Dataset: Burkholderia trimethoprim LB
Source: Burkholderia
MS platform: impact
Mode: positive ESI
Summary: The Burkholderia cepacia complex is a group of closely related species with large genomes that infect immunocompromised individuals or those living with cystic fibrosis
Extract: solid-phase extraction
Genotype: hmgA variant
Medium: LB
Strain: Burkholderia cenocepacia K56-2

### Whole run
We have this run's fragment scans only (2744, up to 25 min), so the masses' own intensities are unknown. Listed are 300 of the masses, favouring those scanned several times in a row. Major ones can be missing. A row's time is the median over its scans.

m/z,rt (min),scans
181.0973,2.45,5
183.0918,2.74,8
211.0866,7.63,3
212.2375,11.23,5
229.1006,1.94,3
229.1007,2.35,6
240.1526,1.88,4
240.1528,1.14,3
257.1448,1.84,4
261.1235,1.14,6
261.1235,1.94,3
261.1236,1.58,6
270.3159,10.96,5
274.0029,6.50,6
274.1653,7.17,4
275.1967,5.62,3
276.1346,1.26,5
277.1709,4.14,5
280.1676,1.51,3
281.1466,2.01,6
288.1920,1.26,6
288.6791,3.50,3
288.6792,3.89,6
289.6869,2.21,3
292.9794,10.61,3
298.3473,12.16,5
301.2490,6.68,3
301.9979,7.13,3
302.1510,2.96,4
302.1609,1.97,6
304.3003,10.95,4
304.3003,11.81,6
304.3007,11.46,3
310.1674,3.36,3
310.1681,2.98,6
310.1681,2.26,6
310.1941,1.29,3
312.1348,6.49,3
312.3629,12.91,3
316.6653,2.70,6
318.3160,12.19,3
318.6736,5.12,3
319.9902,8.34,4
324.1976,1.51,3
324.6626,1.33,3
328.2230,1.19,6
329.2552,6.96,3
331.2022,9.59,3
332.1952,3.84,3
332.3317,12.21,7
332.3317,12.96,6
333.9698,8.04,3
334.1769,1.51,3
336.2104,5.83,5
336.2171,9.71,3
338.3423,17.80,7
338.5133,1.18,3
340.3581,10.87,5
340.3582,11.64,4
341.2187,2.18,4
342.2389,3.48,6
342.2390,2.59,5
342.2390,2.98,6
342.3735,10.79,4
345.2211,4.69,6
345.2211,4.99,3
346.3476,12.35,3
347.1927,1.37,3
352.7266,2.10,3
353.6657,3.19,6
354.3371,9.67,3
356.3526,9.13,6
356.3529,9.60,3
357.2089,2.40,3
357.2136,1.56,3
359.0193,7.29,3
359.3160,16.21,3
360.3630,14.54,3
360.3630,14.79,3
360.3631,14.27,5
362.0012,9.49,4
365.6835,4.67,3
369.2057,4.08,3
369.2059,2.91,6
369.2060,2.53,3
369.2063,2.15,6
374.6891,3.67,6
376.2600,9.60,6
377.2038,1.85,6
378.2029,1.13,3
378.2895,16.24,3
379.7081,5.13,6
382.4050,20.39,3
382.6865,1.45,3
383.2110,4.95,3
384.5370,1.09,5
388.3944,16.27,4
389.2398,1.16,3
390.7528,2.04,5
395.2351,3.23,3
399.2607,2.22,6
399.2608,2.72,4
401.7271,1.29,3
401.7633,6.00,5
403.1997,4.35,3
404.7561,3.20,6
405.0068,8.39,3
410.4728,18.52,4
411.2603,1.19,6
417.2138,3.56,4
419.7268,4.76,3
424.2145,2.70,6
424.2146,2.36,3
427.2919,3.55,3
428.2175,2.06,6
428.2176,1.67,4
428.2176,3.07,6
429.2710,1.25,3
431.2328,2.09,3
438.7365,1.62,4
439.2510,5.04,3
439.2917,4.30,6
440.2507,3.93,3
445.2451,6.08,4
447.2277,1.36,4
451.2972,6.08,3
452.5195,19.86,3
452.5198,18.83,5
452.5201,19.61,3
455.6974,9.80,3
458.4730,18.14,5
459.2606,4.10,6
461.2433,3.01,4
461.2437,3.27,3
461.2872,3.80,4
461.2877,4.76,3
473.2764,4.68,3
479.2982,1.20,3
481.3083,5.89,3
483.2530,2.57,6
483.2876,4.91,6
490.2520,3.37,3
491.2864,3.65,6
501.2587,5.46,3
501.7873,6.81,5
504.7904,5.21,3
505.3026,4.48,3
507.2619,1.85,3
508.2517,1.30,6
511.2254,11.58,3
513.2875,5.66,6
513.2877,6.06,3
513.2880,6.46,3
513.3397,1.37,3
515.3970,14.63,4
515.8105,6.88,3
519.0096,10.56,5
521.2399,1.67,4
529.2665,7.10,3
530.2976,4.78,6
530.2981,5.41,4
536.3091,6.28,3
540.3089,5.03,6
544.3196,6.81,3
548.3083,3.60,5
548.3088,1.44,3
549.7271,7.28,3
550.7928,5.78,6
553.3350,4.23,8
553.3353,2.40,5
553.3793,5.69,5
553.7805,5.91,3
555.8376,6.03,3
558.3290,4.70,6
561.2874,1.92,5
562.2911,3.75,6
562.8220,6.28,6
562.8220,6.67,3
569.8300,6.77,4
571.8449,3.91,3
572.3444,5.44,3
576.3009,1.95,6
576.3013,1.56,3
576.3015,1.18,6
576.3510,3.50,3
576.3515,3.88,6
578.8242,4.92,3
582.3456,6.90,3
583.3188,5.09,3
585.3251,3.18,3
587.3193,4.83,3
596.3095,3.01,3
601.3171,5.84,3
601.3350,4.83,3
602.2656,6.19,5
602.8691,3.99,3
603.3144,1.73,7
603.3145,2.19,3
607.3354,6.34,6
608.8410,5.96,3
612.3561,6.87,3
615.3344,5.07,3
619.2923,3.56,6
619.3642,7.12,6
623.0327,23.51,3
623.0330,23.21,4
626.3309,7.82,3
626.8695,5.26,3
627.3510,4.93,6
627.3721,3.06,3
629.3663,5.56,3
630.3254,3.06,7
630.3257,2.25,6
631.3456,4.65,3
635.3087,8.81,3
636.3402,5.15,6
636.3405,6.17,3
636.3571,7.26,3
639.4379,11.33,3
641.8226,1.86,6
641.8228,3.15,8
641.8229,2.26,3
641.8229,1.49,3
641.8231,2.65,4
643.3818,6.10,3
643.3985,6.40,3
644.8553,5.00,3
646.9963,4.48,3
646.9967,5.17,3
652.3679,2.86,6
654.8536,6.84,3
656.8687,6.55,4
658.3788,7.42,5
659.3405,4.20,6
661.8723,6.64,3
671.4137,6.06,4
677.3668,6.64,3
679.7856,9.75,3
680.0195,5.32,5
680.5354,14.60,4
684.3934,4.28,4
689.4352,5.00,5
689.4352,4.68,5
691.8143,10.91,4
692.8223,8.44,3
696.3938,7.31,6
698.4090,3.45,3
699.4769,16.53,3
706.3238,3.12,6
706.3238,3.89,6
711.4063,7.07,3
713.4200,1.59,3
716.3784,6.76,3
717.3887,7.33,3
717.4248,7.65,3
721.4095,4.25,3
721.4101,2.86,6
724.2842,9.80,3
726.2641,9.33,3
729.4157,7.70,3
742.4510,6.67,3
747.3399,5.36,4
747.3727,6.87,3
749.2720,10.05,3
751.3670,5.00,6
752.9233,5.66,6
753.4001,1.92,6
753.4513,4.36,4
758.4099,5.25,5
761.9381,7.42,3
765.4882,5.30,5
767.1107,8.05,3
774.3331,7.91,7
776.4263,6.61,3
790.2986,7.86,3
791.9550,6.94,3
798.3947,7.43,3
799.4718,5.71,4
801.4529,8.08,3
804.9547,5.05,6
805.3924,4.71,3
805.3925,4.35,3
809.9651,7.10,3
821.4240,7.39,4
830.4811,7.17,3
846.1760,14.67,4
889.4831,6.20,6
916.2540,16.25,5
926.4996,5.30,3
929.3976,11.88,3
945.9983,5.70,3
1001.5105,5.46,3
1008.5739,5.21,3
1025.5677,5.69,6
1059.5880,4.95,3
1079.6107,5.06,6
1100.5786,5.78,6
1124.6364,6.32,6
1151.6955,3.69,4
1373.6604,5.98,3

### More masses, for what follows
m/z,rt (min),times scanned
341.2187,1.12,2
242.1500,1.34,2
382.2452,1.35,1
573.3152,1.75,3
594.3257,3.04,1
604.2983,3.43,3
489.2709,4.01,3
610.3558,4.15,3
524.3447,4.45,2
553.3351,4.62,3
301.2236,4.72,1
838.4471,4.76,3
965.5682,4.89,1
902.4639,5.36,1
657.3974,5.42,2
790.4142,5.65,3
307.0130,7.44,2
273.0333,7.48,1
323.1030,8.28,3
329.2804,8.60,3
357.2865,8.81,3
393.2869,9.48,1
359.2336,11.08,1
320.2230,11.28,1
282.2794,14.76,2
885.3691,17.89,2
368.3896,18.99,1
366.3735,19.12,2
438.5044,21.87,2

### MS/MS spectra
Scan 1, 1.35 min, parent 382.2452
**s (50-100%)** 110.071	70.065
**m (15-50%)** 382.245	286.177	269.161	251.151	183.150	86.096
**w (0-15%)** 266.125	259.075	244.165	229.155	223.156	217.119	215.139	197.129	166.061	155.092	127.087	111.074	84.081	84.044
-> [M+H]+ of C18H31N5O4; a weak lead is CCC(C)C(NC(=O)C(Cc1cnc[nH]1)NC(=O)C(N)CC(C)C)C(=O)O or something close to it. Class: Polypeptides.
Peak formulas, by exact mass: 70.065 = C4H8N+ | 84.044 = C4H6NO+ | 84.081 = C5H10N+ | 86.096 = C5H12N+ | 110.071 = C5H8N3+ | 127.087 = C6H11N2O+ | 166.061 = C7H8N3O2+ | 197.129 = C10H17N2O2+ | 215.139 = C10H19N2O3+ | 223.156 = C11H19N4O+ | 229.155 = C11H21N2O3+ | 244.165 = C11H22N3O3+ | 251.151 = C12H19N4O2+ | 266.125 = C11H16N5O3+ | 269.161 = C12H21N4O3+ | 286.177 = C13H24N3O4+ (loss of C5H8N2) | 382.245 = precursor

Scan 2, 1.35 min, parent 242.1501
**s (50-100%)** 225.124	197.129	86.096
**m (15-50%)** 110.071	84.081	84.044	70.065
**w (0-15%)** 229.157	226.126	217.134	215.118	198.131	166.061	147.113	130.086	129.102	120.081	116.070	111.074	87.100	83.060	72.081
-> [M+H]+ of C11H19N3O3; a weak lead is CC(C)CC1NC(=O)C(CCC(N)=O)NC1=O or something close to it. Class: Carboxylic acids and derivatives.
Peak formulas, by exact mass: 70.065 = C4H8N+ | 84.044 = C4H6NO+ | 84.081 = C5H10N+ | 86.096 = C5H12N+ | 110.071 = C5H8N3+ | 116.070 = C5H10NO2+ | 129.102 = C6H13N2O+ | 197.129 = C10H17N2O2+ (loss of CH3NO) | 225.124 = C11H17N2O3+ (loss of NH3)

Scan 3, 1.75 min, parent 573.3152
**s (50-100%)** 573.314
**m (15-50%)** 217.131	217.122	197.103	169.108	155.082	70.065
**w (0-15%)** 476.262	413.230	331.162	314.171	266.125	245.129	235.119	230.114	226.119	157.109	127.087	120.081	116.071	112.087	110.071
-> [M+H]+ of C27H40N8O6; a weak lead is NC(N)=NCCCC(N)C(=O)NCC(=O)N1CCCC1C(=O)NC(Cc1ccccc1)C(=O)N1CCCC1C(=O)O or something close to it. Class: Polypeptides.
Peak formulas, by exact mass: 70.065 = C4H8N+ | 110.071 = C5H8N3+ | 112.087 = C5H10N3+ | 116.071 = C5H10NO2+ | 127.087 = C6H11N2O+ | 155.082 = C7H11N2O2+ | 157.109 = C6H13N4O+ | 169.108 = C7H13N4O+ | 197.103 = C8H13N4O2+ | 217.122 = C14H17O2+ | 226.119 = C10H16N3O3+ | 230.114 = C9H16N3O4+ | 235.119 = C11H15N4O2+ | 245.129 = C14H17N2O2+ | 266.125 = C11H16N5O3+ | 314.171 = C14H24N3O5+ | 413.230 = C21H29N6O3+ | 476.262 = C22H34N7O5+ (loss of C5H7NO)

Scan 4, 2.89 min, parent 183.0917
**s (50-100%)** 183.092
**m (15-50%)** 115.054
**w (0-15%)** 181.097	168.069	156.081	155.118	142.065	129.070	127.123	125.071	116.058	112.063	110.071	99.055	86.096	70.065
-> [M+H]+ of C12H10N2: Harman, Cc1nccc2c1[nH]c1ccccc12. Class: Harmala alkaloids.
Peak formulas, by exact mass: 115.054 = C9H7+ (loss of C3H4N2) | 129.070 = C10H9+ (loss of C2H2N2) | 142.065 = C10H8N+ (loss of C2H3N) | 156.081 = C11H10N+ (loss of HCN) | 168.069 = C11H8N2+• | 183.092 = precursor
Chance of each structure for C12H10N2 [M+H]+: 0.93 Harman, Cc1nccc2c1[nH]c1ccccc12 | 0.07 other

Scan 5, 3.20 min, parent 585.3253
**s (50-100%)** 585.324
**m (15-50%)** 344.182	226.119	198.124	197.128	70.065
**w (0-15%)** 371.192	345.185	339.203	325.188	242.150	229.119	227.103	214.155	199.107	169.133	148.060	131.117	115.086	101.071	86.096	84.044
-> [M+H]+ of C26H44N6O9; a weak lead is CC(C)CC(NC(=O)C(CCC(N)=O)NC(=O)C1CCCN1C(=O)C(N)C(C)C)C(=O)NC(CCC(=O)O)C(=O)O or something close to it. Class: Polypeptides.
Peak formulas, by exact mass: 70.065 = C4H8N+ | 84.044 = C4H6NO+ | 86.096 = C5H12N+ | 101.071 = C4H9N2O+ | 115.086 = C5H11N2O+ | 131.117 = C6H15N2O+ | 148.060 = C5H10NO4+ | 169.133 = C9H17N2O+ | 197.128 = C10H17N2O2+ | 198.124 = C9H16N3O2+ | 199.107 = C9H15N2O3+ | 214.155 = C10H20N3O2+ | 226.119 = C10H16N3O3+ | 227.103 = C10H15N2O4+ | 242.150 = C11H20N3O3+ | 339.203 = C16H27N4O4+ | 344.182 = C15H26N3O6+ | 371.192 = C16H27N4O6+ | 585.324 = precursor
Chance of each structure for C26H44N6O9 [M+H]+: 0.14 CC(C)CC(NC(=O)C(CCC(N)=O)NC(=O)C1CCCN1C(=O)C(N)C(C)C)C(=O)NC(CCC(=O)O)C(=O)O | 0.86 other

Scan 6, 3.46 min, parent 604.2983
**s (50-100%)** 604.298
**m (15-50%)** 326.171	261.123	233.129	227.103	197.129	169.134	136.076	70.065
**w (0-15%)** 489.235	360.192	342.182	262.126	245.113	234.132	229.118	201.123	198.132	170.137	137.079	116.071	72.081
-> [M+H]+ of C29H41N5O9; probably beta-casochemotide-1, CC(C)C(NC(=O)C1CCCN1C(=O)C(N)Cc1ccc(O)cc1)C(=O)NC(CCC(=O)O)C(=O)N1CCCC1C(=O)O or a near isomer.
Peak formulas, by exact mass: 70.065 = C4H8N+ | 72.081 = C4H10N+ | 116.071 = C5H10NO2+ | 136.076 = C8H10NO+ | 169.134 = C9H17N2O+ | 197.129 = C10H17N2O2+ | 201.123 = C9H17N2O3+ | 227.103 = C10H15N2O4+ | 229.118 = C10H17N2O4+ | 233.129 = C13H17N2O2+ | 245.113 = C10H17N2O5+ | 261.123 = C14H17N2O3+ | 326.171 = C15H24N3O5+ | 360.192 = C19H26N3O4+ | 489.235 = C24H33N4O7+ | 604.298 = precursor

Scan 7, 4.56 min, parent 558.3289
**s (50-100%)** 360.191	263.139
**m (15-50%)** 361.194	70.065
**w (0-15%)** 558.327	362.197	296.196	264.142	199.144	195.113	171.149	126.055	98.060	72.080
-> [M+H]+ of C29H43N5O6; probably CC(C)C(N)C(=O)NC(C(=O)N1CCCC1C(=O)N1CCCC1C(=O)NC(Cc1ccccc1)C(=O)O)C(C)C or a near isomer. Class: Polypeptides.
Peak formulas, by exact mass: 70.065 = C4H8N+ | 126.055 = C6H8NO2+ | 171.149 = C9H19N2O+ | 263.139 = C14H19N2O3+ | 360.191 = C19H26N3O4+ | 558.327 = precursor

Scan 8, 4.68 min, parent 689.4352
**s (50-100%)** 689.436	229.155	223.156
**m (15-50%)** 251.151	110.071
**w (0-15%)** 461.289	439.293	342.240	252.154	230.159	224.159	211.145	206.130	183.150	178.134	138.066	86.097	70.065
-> [M+H]+ of C34H56N8O7; a weak lead is CC(C)CC(NC(=O)C1CCCN1C(=O)C(CC(C)C)NC(=O)C1CCCN1C(=O)C(CC(C)C)NC(=O)C(N)Cc1cnc[nH]1)C(=O)O or something close to it.
Peak formulas, by exact mass: 70.065 = C4H8N+ | 110.071 = C5H8N3+ | 138.066 = C6H8N3O+ | 178.134 = C10H16N3+ | 211.145 = C11H19N2O2+ | 223.156 = C11H19N4O+ | 229.155 = C11H21N2O3+ | 439.293 = C23H35N8O+ | 689.436 = precursor
Chance of each structure for C34H56N8O7 [M+H]+: 0.31 CC(C)CC(NC(=O)C1CCCN1C(=O)C(CC(C)C)NC(=O)C1CCCN1C(=O)C(CC(C)C)NC(=O)C(N)Cc1cnc[nH]1)C(=O)O | 0.04 CC(C)CC(N)C(=O)NC(Cc1cnc[nH]1)C(=O)NC(CC(C)C)C(=O)N1CCCC1C(=O)NC(CC(C)C)C(=O)N1CCCC1C(=O)O | 0.65 other

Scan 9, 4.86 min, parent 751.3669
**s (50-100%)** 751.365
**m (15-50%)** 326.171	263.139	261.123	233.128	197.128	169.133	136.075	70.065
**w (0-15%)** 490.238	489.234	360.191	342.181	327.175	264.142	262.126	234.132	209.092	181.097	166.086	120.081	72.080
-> [M+H]+ of C38H50N6O10; probably CC(C)C(NC(=O)C1CCCN1C(=O)C(N)Cc1ccc(O)cc1)C(=O)NC(CCC(=O)O)C(=O)N1CCCC1C(=O)NC(Cc1ccccc1)C(=O)O or a near isomer.
Peak formulas, by exact mass: 70.065 = C4H8N+ | 72.080 = C4H10N+ | 136.075 = C8H10NO+ | 166.086 = C9H12NO2+ | 169.133 = C9H17N2O+ | 181.097 = C9H13N2O2+ | 197.128 = C10H17N2O2+ | 209.092 = C10H13N2O3+ | 233.128 = C13H17N2O2+ | 261.123 = C14H17N2O3+ | 263.139 = C14H19N2O3+ | 326.171 = C15H24N3O5+ | 342.181 = C19H24N3O3+ | 360.191 = C19H26N3O4+ | 489.234 = C24H33N4O7+ | 751.365 = precursor

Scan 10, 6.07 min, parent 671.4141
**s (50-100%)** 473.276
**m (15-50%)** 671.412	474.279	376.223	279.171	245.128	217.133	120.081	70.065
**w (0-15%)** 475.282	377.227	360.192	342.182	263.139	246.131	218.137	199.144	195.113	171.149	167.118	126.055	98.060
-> [M+H]+ of C35H54N6O7; a weak lead is CC(C)CC(NC(=O)C(Cc1ccccc1)NC(=O)C1CCCN1C(=O)C1CCCN1C(=O)C(NC(=O)C(N)C(C)C)C(C)C)C(=O)O or something close to it. Class: Polypeptides.
Peak formulas, by exact mass: 70.065 = C4H8N+ | 98.060 = C5H8NO+ | 126.055 = C6H8NO2+ | 167.118 = C9H15N2O+ | 171.149 = C9H19N2O+ | 195.113 = C10H15N2O2+ | 199.144 = C10H19N2O2+ | 217.133 = C13H17N2O+ | 245.128 = C14H17N2O2+ | 263.139 = C14H19N2O3+ | 279.171 = C15H23N2O3+ | 342.182 = C19H24N3O3+ | 360.192 = C19H26N3O4+ | 376.223 = C20H30N3O4+ | 473.276 = C25H37N4O5+ | 671.412 = precursor

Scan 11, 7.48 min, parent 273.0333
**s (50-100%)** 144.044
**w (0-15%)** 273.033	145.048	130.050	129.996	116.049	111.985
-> [M+H]+ of C13H8N2O3S, probably Indolokine A5, O=C(O)c1csc(C(=O)c2c[nH]c3ccccc23)n1. Class: Indoles and derivatives.
Peak formulas, by exact mass: 111.985 = C4H2NOS+ | 116.049 = C8H6N+ from *c1c[nH]c2ccccc12 | 129.996 = C4H4NO2S+ from *c1nc(C(=O)O)cs1 | 144.044 = C9H6NO+ from *C(=O)c1c[nH]c2ccccc12 | 273.033 = precursor
Chance of each structure for C13H8N2O3S [M+H]+: 0.74 Indolokine A5, O=C(O)c1csc(C(=O)c2c[nH]c3ccccc23)n1 | 0.03 1H-indole-3-carbonyl 1,3-thiazole-4-carboxylate, O=C(OC(=O)c1c[nH]c2ccccc12)c1cscn1 | 0.23 other

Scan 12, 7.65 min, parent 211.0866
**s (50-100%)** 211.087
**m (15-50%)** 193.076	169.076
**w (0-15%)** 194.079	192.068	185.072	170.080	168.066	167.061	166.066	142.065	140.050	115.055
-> Putatively 1-acetyl beta carboline (C13H10N2O, [M+H]+): CC(=O)c1nccc2c1[nH]c1ccccc12 Stereochemistry is not determined.
Peak formulas, by exact mass: 166.066 = C12H8N+ (loss of CH3NO) | 167.061 = C11H7N2+ (loss of C2H4O) | 169.076 = C11H9N2+ (loss of C2H2O) | 193.076 = C13H9N2+ (loss of H2O) | 211.087 = precursor

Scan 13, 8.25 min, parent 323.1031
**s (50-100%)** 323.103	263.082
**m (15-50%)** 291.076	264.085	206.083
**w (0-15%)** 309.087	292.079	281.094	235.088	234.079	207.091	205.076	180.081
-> [M+H]+ of C18H14N2O4; best candidate, uncertain: COC(=O)c1cc2c([nH]c3ccccc32)c(-c2ccc(CO)o2)n1.
Peak formulas, by exact mass: 180.081 = C13H10N+ | 206.083 = C14H10N2+• | 207.091 = C14H11N2+ | 263.082 = C16H11N2O2+ (loss of C2H4O2) | 291.076 = C17H11N2O3+ (loss of CH4O) | 309.087 = C17H13N2O4+ (loss of CH2) | 323.103 = precursor
Chance of each structure for C18H14N2O4 [M+H]+: 0.51 COC(=O)c1cc2c([nH]c3ccccc32)c(-c2ccc(CO)o2)n1 | 0.49 other

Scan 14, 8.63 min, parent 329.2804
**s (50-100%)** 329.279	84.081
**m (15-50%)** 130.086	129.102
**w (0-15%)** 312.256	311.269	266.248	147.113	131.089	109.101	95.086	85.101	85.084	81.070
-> [M+H]+ of C18H36N2O3; a weak lead is Lauroyl Lysine, CCCCCCCCCCCC(=O)NCCCCC(N)C(=O)O or something close to it. Class: Carboxylic acids and derivatives.
Peak formulas, by exact mass: 84.081 = C5H10N+ | 95.086 = C7H11+ | 129.102 = C6H13N2O+ | 130.086 = C6H12NO2+ | 147.113 = C6H15N2O2+ | 329.279 = precursor

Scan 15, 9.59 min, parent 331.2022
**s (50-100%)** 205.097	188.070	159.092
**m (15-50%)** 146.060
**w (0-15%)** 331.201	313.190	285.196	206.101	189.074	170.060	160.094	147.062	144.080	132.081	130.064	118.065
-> C19H26N2O3, seen as [M+H]+. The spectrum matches Trp-C8:0, [nH]1cc(CC(NC(=O)CCCCCCC)C(=O)O)c2ccccc12 (MSI level 2).
Peak formulas, by exact mass: 118.065 = C8H8N+ from *c1c[nH]c2ccccc12 | 130.064 = C9H8N+ indolylmethyl (quinolinium) | 132.081 = C9H10N+ from *Cc1c[nH]c2ccccc12 | 144.080 = C10H10N+ | 146.060 = C9H8NO+ | 159.092 = C10H11N2+ tryptophan immonium | 170.060 = C11H8NO+ | 188.070 = C11H10NO2+ from *C(Cc1c[nH]c2ccccc12)C(=O)O | 205.097 = C11H13N2O2+ from *NC(Cc1c[nH]c2ccccc12)C(=O)O | 285.196 = C18H25N2O+ (loss of CH2O2) | 313.190 = C19H25N2O2+ (loss of H2O) | 331.201 = precursor

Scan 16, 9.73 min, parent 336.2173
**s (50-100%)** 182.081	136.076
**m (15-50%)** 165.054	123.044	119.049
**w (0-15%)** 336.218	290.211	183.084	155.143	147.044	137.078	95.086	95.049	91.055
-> C10:0 N-Acyl Tyrosine, C19H29NO4, [M+H]+, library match (level 2). SMILES CCCCCCCCCC(=O)NC(Cc1ccc(O)cc1)C(=O)O.
Peak formulas, by exact mass: 91.055 = C7H7+ benzyl/tropylium | 95.049 = C6H7O+ from *c1ccc(O)cc1 | 95.086 = C7H11+ | 119.049 = C8H7O+ | 123.044 = C7H7O2+ | 136.076 = C8H10NO+ tyrosine immonium | 147.044 = C9H7O2+ | 155.143 = C10H19O+ from *C(=O)CCCCCCCCC | 165.054 = C9H9O3+ from *C(Cc1ccc(O)cc1)C(=O)O | 182.081 = C9H12NO3+ from *NC(Cc1ccc(O)cc1)C(=O)O | 290.211 = C18H28NO2+ (loss of CH2O2) | 336.218 = precursor

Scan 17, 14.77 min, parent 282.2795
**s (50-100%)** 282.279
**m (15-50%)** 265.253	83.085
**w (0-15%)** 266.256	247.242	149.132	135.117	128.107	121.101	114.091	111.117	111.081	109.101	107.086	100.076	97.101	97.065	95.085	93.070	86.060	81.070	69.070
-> FA 18:1 amide, C18H35NO, [M+H]+ (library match). The chain is known only by its carbons and double bonds.
Peak formulas, by exact mass: 81.070 = C6H9+ | 83.085 = C6H11+ | 86.060 = C4H8NO+ | 93.070 = C7H9+ | 95.085 = C7H11+ | 97.065 = C6H9O+ | 97.101 = C7H13+ | 100.076 = C5H10NO+ | 107.086 = C8H11+ | 109.101 = C8H13+ | 111.081 = C7H11O+ | 111.117 = C8H15+ | 114.091 = C6H12NO+ | 121.101 = C9H13+ | 128.107 = C7H14NO+ | 135.117 = C10H15+ | 149.132 = C11H17+ | 247.242 = C18H31+ (loss of H2O + NH3) | 265.253 = C18H33O+ (loss of NH3) | 282.279 = precursor

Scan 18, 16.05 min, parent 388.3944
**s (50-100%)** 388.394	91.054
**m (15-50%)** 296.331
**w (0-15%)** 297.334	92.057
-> [M]+ of C27H50N: N-Benzyldimethylstearyl ammonium, CCCCCCCCCCCCCCCCCC[N+](C)(C)Cc1ccccc1, or an isomer much like it. Class: Benzene and substituted derivatives.
Peak formulas, by exact mass: 91.054 = C7H7+ | 296.331 = C20H42N+ (loss of C7H8) | 388.394 = precursor

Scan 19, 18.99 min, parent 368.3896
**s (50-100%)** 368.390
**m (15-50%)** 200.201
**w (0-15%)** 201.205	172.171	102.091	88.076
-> [M+H]+ of C24H49NO; probably N-dodecyldodecanamide, CCCCCCCCCCCCNC(=O)CCCCCCCCCCC or a near isomer. Class: Fatty Acyls.
Peak formulas, by exact mass: 88.076 = C4H10NO+ | 102.091 = C5H12NO+ | 200.201 = C12H26NO+ | 368.390 = precursor

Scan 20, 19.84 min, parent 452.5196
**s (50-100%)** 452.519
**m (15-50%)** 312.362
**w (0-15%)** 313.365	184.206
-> [M]+ of C31H66N; probably tris-decyl(methyl)azanium, CCCCCCCCCC[N+](C)(CCCCCCCCCC)CCCCCCCCCC or a near isomer. Class: Organonitrogen compounds.
Peak formulas, by exact mass: 184.206 = C12H26N+ | 312.362 = C21H46N+ | 452.519 = precursor

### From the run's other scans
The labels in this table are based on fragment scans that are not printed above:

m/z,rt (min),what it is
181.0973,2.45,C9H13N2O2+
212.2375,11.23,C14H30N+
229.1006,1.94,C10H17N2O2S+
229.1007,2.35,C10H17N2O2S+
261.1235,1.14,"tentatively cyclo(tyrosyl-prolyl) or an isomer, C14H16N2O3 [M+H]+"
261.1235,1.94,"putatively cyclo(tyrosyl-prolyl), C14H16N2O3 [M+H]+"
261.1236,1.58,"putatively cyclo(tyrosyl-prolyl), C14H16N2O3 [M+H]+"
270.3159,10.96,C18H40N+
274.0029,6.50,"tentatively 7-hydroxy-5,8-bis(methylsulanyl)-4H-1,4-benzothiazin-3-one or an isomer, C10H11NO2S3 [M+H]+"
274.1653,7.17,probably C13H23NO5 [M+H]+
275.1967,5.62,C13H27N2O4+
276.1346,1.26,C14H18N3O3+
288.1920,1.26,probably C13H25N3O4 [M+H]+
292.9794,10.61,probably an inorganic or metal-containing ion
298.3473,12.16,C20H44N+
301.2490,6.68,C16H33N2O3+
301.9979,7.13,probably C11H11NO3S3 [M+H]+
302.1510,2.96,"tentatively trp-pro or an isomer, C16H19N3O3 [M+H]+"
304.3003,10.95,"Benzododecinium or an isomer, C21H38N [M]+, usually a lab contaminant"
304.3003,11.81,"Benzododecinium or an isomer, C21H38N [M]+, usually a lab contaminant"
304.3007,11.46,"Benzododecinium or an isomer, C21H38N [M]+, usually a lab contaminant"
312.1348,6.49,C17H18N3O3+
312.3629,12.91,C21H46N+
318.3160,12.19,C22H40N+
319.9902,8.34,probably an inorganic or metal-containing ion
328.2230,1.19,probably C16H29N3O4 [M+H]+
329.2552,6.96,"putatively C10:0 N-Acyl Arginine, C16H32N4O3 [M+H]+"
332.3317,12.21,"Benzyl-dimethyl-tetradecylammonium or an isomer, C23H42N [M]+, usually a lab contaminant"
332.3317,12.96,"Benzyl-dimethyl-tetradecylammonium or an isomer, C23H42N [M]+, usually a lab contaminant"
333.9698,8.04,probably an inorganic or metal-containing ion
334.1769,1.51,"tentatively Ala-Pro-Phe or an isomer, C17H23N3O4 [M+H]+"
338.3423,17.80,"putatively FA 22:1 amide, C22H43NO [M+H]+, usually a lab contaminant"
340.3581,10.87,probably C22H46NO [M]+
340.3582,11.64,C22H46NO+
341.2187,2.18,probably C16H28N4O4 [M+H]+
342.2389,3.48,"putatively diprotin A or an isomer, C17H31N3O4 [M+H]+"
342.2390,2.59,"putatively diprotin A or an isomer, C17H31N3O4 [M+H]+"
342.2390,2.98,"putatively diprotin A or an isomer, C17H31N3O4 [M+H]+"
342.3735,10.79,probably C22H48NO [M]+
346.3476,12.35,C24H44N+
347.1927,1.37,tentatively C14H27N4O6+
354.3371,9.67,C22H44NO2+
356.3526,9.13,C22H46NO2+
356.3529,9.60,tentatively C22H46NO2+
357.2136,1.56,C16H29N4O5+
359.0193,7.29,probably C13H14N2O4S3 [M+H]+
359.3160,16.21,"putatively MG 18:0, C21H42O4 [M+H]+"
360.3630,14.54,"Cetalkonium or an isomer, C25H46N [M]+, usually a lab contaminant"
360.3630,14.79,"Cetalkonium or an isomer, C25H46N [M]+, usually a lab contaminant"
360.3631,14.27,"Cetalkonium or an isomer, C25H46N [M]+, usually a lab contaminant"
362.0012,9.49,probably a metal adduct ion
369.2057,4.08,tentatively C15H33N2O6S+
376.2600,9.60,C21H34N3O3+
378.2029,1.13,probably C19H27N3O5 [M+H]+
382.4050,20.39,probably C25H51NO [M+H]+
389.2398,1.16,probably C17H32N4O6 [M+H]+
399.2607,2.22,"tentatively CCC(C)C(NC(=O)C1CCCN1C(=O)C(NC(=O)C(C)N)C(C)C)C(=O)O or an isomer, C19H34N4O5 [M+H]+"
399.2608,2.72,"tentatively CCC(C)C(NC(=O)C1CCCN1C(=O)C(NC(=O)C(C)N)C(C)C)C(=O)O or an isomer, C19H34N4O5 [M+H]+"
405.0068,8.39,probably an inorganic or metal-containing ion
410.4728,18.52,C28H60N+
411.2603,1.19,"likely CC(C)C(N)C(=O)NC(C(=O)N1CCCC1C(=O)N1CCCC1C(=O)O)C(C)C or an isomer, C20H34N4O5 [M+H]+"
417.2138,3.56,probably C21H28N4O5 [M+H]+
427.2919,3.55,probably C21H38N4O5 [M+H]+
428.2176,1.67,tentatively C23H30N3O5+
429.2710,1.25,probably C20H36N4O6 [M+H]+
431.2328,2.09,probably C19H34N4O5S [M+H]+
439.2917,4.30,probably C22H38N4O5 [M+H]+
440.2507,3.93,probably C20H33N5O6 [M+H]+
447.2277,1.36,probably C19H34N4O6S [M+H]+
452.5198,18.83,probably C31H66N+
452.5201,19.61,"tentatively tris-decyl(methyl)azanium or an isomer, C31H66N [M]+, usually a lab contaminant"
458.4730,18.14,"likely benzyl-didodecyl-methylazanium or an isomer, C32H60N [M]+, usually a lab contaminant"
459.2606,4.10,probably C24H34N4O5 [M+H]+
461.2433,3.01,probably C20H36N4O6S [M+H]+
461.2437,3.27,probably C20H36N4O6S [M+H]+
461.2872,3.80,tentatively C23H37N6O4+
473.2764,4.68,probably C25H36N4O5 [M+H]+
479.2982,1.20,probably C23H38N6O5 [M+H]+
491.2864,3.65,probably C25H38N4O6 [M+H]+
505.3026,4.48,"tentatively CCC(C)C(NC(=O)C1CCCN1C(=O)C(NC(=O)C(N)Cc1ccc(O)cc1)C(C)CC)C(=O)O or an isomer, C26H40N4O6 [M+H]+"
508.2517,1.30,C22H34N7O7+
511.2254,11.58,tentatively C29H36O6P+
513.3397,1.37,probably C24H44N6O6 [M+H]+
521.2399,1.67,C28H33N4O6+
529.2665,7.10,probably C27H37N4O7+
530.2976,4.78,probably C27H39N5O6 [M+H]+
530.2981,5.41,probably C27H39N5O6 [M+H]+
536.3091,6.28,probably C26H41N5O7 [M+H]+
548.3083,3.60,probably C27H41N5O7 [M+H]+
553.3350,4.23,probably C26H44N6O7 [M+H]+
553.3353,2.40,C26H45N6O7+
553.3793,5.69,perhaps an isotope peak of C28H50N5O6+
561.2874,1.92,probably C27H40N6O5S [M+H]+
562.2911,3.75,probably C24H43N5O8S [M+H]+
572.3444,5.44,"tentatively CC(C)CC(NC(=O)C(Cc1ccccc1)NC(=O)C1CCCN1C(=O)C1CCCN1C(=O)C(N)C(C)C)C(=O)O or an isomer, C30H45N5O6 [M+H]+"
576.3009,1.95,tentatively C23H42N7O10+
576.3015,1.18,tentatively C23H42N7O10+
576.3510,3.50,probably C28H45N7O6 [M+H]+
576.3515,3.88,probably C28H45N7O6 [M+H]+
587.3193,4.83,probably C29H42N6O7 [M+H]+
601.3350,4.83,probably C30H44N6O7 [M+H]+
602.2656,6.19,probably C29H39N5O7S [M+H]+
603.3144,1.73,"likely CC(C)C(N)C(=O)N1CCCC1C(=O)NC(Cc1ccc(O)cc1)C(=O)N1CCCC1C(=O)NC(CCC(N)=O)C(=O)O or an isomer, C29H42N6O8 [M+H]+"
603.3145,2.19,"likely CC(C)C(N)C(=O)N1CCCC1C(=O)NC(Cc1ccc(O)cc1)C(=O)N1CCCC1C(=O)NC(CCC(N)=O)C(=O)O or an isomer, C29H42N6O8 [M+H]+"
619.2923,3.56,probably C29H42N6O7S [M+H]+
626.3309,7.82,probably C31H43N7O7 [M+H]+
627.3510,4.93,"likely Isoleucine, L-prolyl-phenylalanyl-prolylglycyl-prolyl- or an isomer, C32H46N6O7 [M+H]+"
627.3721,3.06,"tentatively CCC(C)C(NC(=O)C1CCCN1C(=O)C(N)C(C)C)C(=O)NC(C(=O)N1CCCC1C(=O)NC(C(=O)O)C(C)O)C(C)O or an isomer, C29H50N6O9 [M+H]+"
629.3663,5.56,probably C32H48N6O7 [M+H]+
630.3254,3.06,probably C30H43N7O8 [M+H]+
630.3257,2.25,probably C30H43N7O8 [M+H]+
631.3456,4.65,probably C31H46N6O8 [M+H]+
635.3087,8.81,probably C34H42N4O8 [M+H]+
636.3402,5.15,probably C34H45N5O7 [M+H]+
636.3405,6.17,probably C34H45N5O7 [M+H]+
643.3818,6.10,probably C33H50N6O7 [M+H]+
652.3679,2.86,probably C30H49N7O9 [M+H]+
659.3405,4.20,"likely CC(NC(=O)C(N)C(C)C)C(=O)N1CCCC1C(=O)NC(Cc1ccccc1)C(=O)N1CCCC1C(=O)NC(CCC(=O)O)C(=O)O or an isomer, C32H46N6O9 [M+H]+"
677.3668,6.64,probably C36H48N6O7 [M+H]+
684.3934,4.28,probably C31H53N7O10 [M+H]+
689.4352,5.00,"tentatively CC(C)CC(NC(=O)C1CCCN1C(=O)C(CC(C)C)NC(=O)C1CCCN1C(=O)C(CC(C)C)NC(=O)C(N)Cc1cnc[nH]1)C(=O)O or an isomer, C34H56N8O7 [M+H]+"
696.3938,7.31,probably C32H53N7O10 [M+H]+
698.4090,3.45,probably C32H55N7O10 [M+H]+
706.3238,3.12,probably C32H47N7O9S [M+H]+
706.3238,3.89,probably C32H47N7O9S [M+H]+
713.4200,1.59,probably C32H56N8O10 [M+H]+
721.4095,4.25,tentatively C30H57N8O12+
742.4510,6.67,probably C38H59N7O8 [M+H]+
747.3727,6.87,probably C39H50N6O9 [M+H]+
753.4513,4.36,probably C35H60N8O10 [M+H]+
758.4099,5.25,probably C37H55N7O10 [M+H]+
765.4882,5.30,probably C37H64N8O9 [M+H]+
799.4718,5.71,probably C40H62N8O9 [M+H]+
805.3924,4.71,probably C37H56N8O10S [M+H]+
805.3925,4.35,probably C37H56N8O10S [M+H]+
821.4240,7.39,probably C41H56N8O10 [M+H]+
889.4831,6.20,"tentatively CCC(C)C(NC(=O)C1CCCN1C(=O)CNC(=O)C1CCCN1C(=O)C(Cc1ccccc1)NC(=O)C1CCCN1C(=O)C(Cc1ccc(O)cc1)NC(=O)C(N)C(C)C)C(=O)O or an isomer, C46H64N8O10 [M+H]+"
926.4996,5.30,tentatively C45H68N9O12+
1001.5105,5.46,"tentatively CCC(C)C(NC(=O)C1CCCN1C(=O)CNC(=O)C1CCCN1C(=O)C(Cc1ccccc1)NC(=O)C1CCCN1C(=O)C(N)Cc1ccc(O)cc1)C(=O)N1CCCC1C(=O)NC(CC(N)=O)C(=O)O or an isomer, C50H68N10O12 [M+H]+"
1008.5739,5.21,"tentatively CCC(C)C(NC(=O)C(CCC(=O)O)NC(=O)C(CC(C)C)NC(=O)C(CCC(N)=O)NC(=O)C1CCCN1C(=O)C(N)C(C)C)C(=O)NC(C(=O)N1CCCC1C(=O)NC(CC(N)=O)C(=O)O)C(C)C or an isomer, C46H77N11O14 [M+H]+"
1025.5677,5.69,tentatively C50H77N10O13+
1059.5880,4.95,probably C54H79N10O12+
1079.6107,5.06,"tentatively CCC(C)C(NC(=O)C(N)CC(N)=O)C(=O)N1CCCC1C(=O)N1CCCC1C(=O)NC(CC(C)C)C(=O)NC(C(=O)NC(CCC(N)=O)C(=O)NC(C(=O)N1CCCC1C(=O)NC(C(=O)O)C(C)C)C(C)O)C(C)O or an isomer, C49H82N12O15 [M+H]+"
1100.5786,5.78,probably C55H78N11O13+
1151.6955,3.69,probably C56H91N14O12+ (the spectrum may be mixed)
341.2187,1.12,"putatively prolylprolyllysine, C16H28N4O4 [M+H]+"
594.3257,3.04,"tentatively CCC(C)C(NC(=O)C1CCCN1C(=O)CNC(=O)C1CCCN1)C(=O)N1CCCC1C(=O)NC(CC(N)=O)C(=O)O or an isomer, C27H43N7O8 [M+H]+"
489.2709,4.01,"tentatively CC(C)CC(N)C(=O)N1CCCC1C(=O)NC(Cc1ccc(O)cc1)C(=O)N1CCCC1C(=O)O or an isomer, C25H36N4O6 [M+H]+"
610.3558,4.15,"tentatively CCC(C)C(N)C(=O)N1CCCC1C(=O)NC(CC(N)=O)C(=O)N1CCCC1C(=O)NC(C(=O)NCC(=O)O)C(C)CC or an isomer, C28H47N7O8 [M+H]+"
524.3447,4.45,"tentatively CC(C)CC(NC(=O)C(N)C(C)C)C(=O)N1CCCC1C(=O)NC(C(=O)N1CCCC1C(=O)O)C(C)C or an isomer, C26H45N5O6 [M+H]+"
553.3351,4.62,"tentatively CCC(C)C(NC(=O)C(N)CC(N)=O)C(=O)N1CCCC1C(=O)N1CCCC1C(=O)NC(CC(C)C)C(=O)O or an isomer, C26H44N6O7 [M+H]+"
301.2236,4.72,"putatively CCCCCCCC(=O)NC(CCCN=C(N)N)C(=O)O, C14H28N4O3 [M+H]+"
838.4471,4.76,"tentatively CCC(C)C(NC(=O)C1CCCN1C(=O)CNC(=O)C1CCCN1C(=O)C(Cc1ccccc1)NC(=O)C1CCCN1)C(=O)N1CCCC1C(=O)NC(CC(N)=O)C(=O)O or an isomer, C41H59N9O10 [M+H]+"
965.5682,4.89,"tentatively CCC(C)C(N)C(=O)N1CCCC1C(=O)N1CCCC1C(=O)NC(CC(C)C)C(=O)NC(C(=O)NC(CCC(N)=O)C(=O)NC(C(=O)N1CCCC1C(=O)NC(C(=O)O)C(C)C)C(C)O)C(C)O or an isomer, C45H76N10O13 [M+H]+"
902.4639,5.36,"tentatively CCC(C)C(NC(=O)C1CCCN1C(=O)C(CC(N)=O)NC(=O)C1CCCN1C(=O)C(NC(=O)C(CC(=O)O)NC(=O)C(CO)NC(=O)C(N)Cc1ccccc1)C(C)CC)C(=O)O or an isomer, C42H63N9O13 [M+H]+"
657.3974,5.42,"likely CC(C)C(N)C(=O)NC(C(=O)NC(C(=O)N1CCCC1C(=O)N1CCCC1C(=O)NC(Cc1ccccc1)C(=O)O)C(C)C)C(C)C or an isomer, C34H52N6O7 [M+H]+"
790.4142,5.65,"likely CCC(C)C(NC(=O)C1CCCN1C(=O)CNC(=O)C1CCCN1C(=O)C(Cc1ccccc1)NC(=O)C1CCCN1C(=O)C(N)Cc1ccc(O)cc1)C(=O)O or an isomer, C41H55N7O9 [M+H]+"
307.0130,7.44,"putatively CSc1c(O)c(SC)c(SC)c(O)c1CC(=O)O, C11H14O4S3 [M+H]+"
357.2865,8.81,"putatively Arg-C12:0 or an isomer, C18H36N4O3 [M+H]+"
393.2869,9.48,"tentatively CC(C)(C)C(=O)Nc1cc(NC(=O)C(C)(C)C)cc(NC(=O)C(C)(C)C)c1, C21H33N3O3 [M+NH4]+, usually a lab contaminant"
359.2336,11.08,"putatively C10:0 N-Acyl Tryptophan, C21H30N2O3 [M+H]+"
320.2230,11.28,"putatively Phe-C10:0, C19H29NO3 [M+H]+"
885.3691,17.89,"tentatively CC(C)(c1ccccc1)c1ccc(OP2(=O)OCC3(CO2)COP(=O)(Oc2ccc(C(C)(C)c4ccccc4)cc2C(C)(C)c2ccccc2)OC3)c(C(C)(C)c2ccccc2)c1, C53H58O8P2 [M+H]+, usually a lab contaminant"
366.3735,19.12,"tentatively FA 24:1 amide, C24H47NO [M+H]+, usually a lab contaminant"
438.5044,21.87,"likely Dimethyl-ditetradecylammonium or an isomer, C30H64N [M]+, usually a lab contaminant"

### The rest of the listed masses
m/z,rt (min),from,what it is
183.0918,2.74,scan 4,"Harman, C12H10N2 [M+H]+"
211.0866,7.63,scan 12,"putatively 1-acetyl beta carboline, C13H10N2O [M+H]+"
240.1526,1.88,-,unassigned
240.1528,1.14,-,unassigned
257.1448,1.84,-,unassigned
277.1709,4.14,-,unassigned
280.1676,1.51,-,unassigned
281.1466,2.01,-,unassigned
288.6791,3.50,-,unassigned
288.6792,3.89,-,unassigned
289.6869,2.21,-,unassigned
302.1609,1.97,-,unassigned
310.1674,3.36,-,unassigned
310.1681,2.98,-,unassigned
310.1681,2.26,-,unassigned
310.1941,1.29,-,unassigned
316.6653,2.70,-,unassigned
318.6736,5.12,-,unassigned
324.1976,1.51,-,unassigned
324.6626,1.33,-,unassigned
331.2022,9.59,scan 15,"putatively Trp-C8:0, C19H26N2O3 [M+H]+"
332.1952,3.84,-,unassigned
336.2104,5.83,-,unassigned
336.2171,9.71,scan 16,"putatively C10:0 N-Acyl Tyrosine, C19H29NO4 [M+H]+"
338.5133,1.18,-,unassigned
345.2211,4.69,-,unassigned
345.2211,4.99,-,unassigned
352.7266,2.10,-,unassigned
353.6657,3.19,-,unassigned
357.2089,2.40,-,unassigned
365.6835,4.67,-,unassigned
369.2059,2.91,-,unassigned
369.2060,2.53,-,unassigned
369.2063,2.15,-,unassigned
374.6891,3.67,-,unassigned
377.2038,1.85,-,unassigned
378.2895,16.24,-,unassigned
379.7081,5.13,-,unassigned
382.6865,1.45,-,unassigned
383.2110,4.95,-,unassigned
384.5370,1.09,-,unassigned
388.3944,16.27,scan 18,"N-Benzyldimethylstearyl ammonium or an isomer, C27H50N [M]+, usually a lab contaminant"
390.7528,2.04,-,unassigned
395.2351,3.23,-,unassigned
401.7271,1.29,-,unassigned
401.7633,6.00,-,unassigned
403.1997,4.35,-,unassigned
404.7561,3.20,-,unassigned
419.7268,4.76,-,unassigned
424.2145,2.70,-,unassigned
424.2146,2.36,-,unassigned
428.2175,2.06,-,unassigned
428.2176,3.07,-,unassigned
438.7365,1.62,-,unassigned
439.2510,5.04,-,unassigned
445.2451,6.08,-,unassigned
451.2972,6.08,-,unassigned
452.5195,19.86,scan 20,"likely tris-decyl(methyl)azanium or an isomer, C31H66N [M]+, usually a lab contaminant"
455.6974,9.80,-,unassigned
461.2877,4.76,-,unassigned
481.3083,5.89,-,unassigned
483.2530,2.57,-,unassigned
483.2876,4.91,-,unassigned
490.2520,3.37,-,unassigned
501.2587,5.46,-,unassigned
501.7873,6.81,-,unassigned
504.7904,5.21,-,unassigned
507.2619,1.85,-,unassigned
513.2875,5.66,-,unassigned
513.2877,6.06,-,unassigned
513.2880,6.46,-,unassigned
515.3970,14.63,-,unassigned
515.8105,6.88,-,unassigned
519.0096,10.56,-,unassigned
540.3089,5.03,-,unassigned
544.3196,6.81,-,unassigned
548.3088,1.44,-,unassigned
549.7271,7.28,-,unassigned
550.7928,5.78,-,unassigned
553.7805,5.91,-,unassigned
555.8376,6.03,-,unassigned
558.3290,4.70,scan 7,"likely CC(C)C(N)C(=O)NC(C(=O)N1CCCC1C(=O)N1CCCC1C(=O)NC(Cc1ccccc1)C(=O)O)C(C)C or an isomer, C29H43N5O6 [M+H]+"
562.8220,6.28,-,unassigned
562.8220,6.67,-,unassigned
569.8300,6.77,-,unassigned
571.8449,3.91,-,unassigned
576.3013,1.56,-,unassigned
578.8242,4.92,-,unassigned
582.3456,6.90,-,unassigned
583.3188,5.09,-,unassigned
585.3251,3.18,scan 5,"tentatively CC(C)CC(NC(=O)C(CCC(N)=O)NC(=O)C1CCCN1C(=O)C(N)C(C)C)C(=O)NC(CCC(=O)O)C(=O)O or an isomer, C26H44N6O9 [M+H]+"
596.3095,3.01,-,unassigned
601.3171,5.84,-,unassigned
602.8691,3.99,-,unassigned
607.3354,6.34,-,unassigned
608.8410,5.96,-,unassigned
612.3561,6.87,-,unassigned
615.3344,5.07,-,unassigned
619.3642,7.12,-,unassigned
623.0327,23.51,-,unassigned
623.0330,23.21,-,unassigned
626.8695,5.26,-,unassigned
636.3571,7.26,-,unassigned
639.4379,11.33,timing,probably [2M+H]+ of the molecule that gives 320.2230 (putatively Phe-C10:0)
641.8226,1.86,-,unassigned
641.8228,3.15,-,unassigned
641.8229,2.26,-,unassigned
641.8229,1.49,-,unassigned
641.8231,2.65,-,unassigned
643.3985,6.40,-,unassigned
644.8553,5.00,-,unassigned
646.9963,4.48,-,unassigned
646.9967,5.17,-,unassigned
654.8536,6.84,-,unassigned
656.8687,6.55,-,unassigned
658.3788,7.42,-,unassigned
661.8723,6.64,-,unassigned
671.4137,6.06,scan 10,"tentatively CC(C)CC(NC(=O)C(Cc1ccccc1)NC(=O)C1CCCN1C(=O)C1CCCN1C(=O)C(NC(=O)C(N)C(C)C)C(C)C)C(=O)O or an isomer, C35H54N6O7 [M+H]+"
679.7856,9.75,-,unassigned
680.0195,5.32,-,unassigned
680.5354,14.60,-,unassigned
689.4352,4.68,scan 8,"tentatively CC(C)CC(NC(=O)C1CCCN1C(=O)C(CC(C)C)NC(=O)C1CCCN1C(=O)C(CC(C)C)NC(=O)C(N)Cc1cnc[nH]1)C(=O)O or an isomer, C34H56N8O7 [M+H]+"
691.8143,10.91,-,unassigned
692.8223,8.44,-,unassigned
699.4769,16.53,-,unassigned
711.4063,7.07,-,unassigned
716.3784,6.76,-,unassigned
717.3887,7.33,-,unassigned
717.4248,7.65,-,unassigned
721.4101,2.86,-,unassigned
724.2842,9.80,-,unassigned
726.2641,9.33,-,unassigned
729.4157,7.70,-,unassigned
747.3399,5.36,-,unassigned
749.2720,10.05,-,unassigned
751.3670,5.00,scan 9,"likely CC(C)C(NC(=O)C1CCCN1C(=O)C(N)Cc1ccc(O)cc1)C(=O)NC(CCC(=O)O)C(=O)N1CCCC1C(=O)NC(Cc1ccccc1)C(=O)O or an isomer, C38H50N6O10 [M+H]+"
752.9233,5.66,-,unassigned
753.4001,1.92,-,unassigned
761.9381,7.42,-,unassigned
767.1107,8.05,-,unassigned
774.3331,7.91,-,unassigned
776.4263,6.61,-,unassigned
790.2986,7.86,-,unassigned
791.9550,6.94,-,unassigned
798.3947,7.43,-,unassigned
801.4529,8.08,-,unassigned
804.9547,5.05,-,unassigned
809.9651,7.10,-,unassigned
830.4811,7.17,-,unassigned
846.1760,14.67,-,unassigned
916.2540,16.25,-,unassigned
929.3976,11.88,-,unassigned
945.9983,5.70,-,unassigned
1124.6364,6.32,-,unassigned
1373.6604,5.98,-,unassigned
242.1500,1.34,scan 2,"tentatively CC(C)CC1NC(=O)C(CCC(N)=O)NC1=O or an isomer, C11H19N3O3 [M+H]+"
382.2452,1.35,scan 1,"tentatively CCC(C)C(NC(=O)C(Cc1cnc[nH]1)NC(=O)C(N)CC(C)C)C(=O)O or an isomer, C18H31N5O4 [M+H]+"
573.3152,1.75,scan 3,"tentatively NC(N)=NCCCC(N)C(=O)NCC(=O)N1CCCC1C(=O)NC(Cc1ccccc1)C(=O)N1CCCC1C(=O)O or an isomer, C27H40N8O6 [M+H]+"
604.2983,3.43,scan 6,"likely beta-casochemotide-1 or an isomer, C29H41N5O9 [M+H]+"
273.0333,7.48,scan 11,"likely Indolokine A5, C13H8N2O3S [M+H]+"
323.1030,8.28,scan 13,"tentatively COC(=O)c1cc2c([nH]c3ccccc32)c(-c2ccc(CO)o2)n1, C18H14N2O4 [M+H]+"
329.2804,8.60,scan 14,"tentatively Lauroyl Lysine or an isomer, C18H36N2O3 [M+H]+"
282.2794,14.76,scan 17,"putatively FA 18:1 amide, C18H35NO [M+H]+, usually a lab contaminant"
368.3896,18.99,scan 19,"likely N-dodecyldodecanamide or an isomer, C24H49NO [M+H]+, usually a lab contaminant"

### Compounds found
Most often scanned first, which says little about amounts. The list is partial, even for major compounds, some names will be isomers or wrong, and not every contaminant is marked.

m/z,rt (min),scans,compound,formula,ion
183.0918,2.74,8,Harman,C12H10N2,[M+H]+
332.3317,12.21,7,"Benzyl-dimethyl-tetradecylammonium or an isomer, usually a lab contaminant",C23H42N,[M]+
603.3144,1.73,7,likely CC(C)C(N)C(=O)N1CCCC1C(=O)NC(Cc1ccc(O)cc1)C(=O)N1CCCC1C(=O)NC(CCC(N)=O)C(=O)O or an isomer,C29H42N6O8,[M+H]+
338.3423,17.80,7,"putatively FA 22:1 amide, usually a lab contaminant",C22H43NO,[M+H]+
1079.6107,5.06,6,tentatively CCC(C)C(NC(=O)C(N)CC(N)=O)C(=O)N1CCCC1C(=O)N1CCCC1C(=O)NC(CC(C)C)C(=O)NC(C(=O)NC(CCC(N)=O)C(=O)NC(C(=O)N1CCCC1C(=O)NC(C(=O)O)C(C)C)C(C)O)C(C)O or an isomer,C49H82N12O15,[M+H]+
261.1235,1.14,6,tentatively cyclo(tyrosyl-prolyl) or an isomer,C14H16N2O3,[M+H]+
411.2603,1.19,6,likely CC(C)C(N)C(=O)NC(C(=O)N1CCCC1C(=O)N1CCCC1C(=O)O)C(C)C or an isomer,C20H34N4O5,[M+H]+
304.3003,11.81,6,"Benzododecinium or an isomer, usually a lab contaminant",C21H38N,[M]+
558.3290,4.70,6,likely CC(C)C(N)C(=O)NC(C(=O)N1CCCC1C(=O)N1CCCC1C(=O)NC(Cc1ccccc1)C(=O)O)C(C)C or an isomer,C29H43N5O6,[M+H]+
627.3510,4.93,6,"likely Isoleucine, L-prolyl-phenylalanyl-prolylglycyl-prolyl- or an isomer",C32H46N6O7,[M+H]+
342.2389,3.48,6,putatively diprotin A or an isomer,C17H31N3O4,[M+H]+
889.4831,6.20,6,tentatively CCC(C)C(NC(=O)C1CCCN1C(=O)CNC(=O)C1CCCN1C(=O)C(Cc1ccccc1)NC(=O)C1CCCN1C(=O)C(Cc1ccc(O)cc1)NC(=O)C(N)C(C)C)C(=O)O or an isomer,C46H64N8O10,[M+H]+
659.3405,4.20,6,likely CC(NC(=O)C(N)C(C)C)C(=O)N1CCCC1C(=O)NC(Cc1ccccc1)C(=O)N1CCCC1C(=O)NC(CCC(=O)O)C(=O)O or an isomer,C32H46N6O9,[M+H]+
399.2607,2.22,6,tentatively CCC(C)C(NC(=O)C1CCCN1C(=O)C(NC(=O)C(C)N)C(C)C)C(=O)O or an isomer,C19H34N4O5,[M+H]+
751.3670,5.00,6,likely CC(C)C(NC(=O)C1CCCN1C(=O)C(N)Cc1ccc(O)cc1)C(=O)NC(CCC(=O)O)C(=O)N1CCCC1C(=O)NC(Cc1ccccc1)C(=O)O or an isomer,C38H50N6O10,[M+H]+
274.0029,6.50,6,"tentatively 7-hydroxy-5,8-bis(methylsulanyl)-4H-1,4-benzothiazin-3-one or an isomer",C10H11NO2S3,[M+H]+
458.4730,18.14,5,"likely benzyl-didodecyl-methylazanium or an isomer, usually a lab contaminant",C32H60N,[M]+
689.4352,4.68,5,tentatively CC(C)CC(NC(=O)C1CCCN1C(=O)C(CC(C)C)NC(=O)C1CCCN1C(=O)C(CC(C)C)NC(=O)C(N)Cc1cnc[nH]1)C(=O)O or an isomer,C34H56N8O7,[M+H]+
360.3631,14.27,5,"Cetalkonium or an isomer, usually a lab contaminant",C25H46N,[M]+
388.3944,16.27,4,"N-Benzyldimethylstearyl ammonium or an isomer, usually a lab contaminant",C27H50N,[M]+
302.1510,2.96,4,tentatively trp-pro or an isomer,C16H19N3O3,[M+H]+
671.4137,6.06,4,tentatively CC(C)CC(NC(=O)C(Cc1ccccc1)NC(=O)C1CCCN1C(=O)C1CCCN1C(=O)C(NC(=O)C(N)C(C)C)C(C)C)C(=O)O or an isomer,C35H54N6O7,[M+H]+
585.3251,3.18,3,tentatively CC(C)CC(NC(=O)C(CCC(N)=O)NC(=O)C1CCCN1C(=O)C(N)C(C)C)C(=O)NC(CCC(=O)O)C(=O)O or an isomer,C26H44N6O9,[M+H]+
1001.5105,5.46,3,tentatively CCC(C)C(NC(=O)C1CCCN1C(=O)CNC(=O)C1CCCN1C(=O)C(Cc1ccccc1)NC(=O)C1CCCN1C(=O)C(N)Cc1ccc(O)cc1)C(=O)N1CCCC1C(=O)NC(CC(N)=O)C(=O)O or an isomer,C50H68N10O12,[M+H]+
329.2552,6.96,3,putatively C10:0 N-Acyl Arginine,C16H32N4O3,[M+H]+
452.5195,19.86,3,"likely tris-decyl(methyl)azanium or an isomer, usually a lab contaminant",C31H66N,[M]+
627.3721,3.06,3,tentatively CCC(C)C(NC(=O)C1CCCN1C(=O)C(N)C(C)C)C(=O)NC(C(=O)N1CCCC1C(=O)NC(C(=O)O)C(C)O)C(C)O or an isomer,C29H50N6O9,[M+H]+
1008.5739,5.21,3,tentatively CCC(C)C(NC(=O)C(CCC(=O)O)NC(=O)C(CC(C)C)NC(=O)C(CCC(N)=O)NC(=O)C1CCCN1C(=O)C(N)C(C)C)C(=O)NC(C(=O)N1CCCC1C(=O)NC(CC(N)=O)C(=O)O)C(C)C or an isomer,C46H77N11O14,[M+H]+
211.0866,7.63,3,putatively 1-acetyl beta carboline,C13H10N2O,[M+H]+
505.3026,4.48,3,tentatively CCC(C)C(NC(=O)C1CCCN1C(=O)C(NC(=O)C(N)Cc1ccc(O)cc1)C(C)CC)C(=O)O or an isomer,C26H40N4O6,[M+H]+
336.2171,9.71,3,putatively C10:0 N-Acyl Tyrosine,C19H29NO4,[M+H]+
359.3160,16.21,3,putatively MG 18:0,C21H42O4,[M+H]+
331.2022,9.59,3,putatively Trp-C8:0,C19H26N2O3,[M+H]+
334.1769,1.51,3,tentatively Ala-Pro-Phe or an isomer,C17H23N3O4,[M+H]+
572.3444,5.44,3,tentatively CC(C)CC(NC(=O)C(Cc1ccccc1)NC(=O)C1CCCN1C(=O)C1CCCN1C(=O)C(N)C(C)C)C(=O)O or an isomer,C30H45N5O6,[M+H]+
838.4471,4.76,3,tentatively CCC(C)C(NC(=O)C1CCCN1C(=O)CNC(=O)C1CCCN1C(=O)C(Cc1ccccc1)NC(=O)C1CCCN1)C(=O)N1CCCC1C(=O)NC(CC(N)=O)C(=O)O or an isomer,C41H59N9O10,[M+H]+
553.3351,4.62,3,tentatively CCC(C)C(NC(=O)C(N)CC(N)=O)C(=O)N1CCCC1C(=O)N1CCCC1C(=O)NC(CC(C)C)C(=O)O or an isomer,C26H44N6O7,[M+H]+
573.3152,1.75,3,tentatively NC(N)=NCCCC(N)C(=O)NCC(=O)N1CCCC1C(=O)NC(Cc1ccccc1)C(=O)N1CCCC1C(=O)O or an isomer,C27H40N8O6,[M+H]+
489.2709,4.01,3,tentatively CC(C)CC(N)C(=O)N1CCCC1C(=O)NC(Cc1ccc(O)cc1)C(=O)N1CCCC1C(=O)O or an isomer,C25H36N4O6,[M+H]+
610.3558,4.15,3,tentatively CCC(C)C(N)C(=O)N1CCCC1C(=O)NC(CC(N)=O)C(=O)N1CCCC1C(=O)NC(C(=O)NCC(=O)O)C(C)CC or an isomer,C28H47N7O8,[M+H]+
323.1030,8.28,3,tentatively COC(=O)c1cc2c([nH]c3ccccc32)c(-c2ccc(CO)o2)n1,C18H14N2O4,[M+H]+
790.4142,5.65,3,likely CCC(C)C(NC(=O)C1CCCN1C(=O)CNC(=O)C1CCCN1C(=O)C(Cc1ccccc1)NC(=O)C1CCCN1C(=O)C(N)Cc1ccc(O)cc1)C(=O)O or an isomer,C41H55N7O9,[M+H]+
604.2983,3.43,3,likely beta-casochemotide-1 or an isomer,C29H41N5O9,[M+H]+
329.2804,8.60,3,tentatively Lauroyl Lysine or an isomer,C18H36N2O3,[M+H]+
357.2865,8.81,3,putatively Arg-C12:0 or an isomer,C18H36N4O3,[M+H]+
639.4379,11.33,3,putatively Phe-C10:0,C19H29NO3,probably [2M+H]+
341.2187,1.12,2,putatively prolylprolyllysine,C16H28N4O4,[M+H]+
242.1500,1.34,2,tentatively CC(C)CC1NC(=O)C(CCC(N)=O)NC1=O or an isomer,C11H19N3O3,[M+H]+
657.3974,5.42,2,likely CC(C)C(N)C(=O)NC(C(=O)NC(C(=O)N1CCCC1C(=O)N1CCCC1C(=O)NC(Cc1ccccc1)C(=O)O)C(C)C)C(C)C or an isomer,C34H52N6O7,[M+H]+
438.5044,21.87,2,"likely Dimethyl-ditetradecylammonium or an isomer, usually a lab contaminant",C30H64N,[M]+
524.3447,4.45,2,tentatively CC(C)CC(NC(=O)C(N)C(C)C)C(=O)N1CCCC1C(=O)NC(C(=O)N1CCCC1C(=O)O)C(C)C or an isomer,C26H45N5O6,[M+H]+
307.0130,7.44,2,putatively CSc1c(O)c(SC)c(SC)c(O)c1CC(=O)O,C11H14O4S3,[M+H]+
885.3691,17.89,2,"tentatively CC(C)(c1ccccc1)c1ccc(OP2(=O)OCC3(CO2)COP(=O)(Oc2ccc(C(C)(C)c4ccccc4)cc2C(C)(C)c2ccccc2)OC3)c(C(C)(C)c2ccccc2)c1, usually a lab contaminant",C53H58O8P2,[M+H]+
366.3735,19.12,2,"tentatively FA 24:1 amide, usually a lab contaminant",C24H47NO,[M+H]+
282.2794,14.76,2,"putatively FA 18:1 amide, usually a lab contaminant",C18H35NO,[M+H]+
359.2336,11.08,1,putatively C10:0 N-Acyl Tryptophan,C21H30N2O3,[M+H]+
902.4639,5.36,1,tentatively CCC(C)C(NC(=O)C1CCCN1C(=O)C(CC(N)=O)NC(=O)C1CCCN1C(=O)C(NC(=O)C(CC(=O)O)NC(=O)C(CO)NC(=O)C(N)Cc1ccccc1)C(C)CC)C(=O)O or an isomer,C42H63N9O13,[M+H]+
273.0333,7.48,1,likely Indolokine A5,C13H8N2O3S,[M+H]+
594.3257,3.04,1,tentatively CCC(C)C(NC(=O)C1CCCN1C(=O)CNC(=O)C1CCCN1)C(=O)N1CCCC1C(=O)NC(CC(N)=O)C(=O)O or an isomer,C27H43N7O8,[M+H]+
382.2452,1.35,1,tentatively CCC(C)C(NC(=O)C(Cc1cnc[nH]1)NC(=O)C(N)CC(C)C)C(=O)O or an isomer,C18H31N5O4,[M+H]+
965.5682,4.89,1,tentatively CCC(C)C(N)C(=O)N1CCCC1C(=O)N1CCCC1C(=O)NC(CC(C)C)C(=O)NC(C(=O)NC(CCC(N)=O)C(=O)NC(C(=O)N1CCCC1C(=O)NC(C(=O)O)C(C)C)C(C)O)C(C)O or an isomer,C45H76N10O13,[M+H]+
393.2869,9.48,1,"tentatively CC(C)(C)C(=O)Nc1cc(NC(=O)C(C)(C)C)cc(NC(=O)C(C)(C)C)c1, usually a lab contaminant",C21H33N3O3,[M+NH4]+
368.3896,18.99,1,"likely N-dodecyldodecanamide or an isomer, usually a lab contaminant",C24H49NO,[M+H]+
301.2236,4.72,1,putatively CCCCCCCC(=O)NC(CCCN=C(N)N)C(=O)O,C14H28N4O3,[M+H]+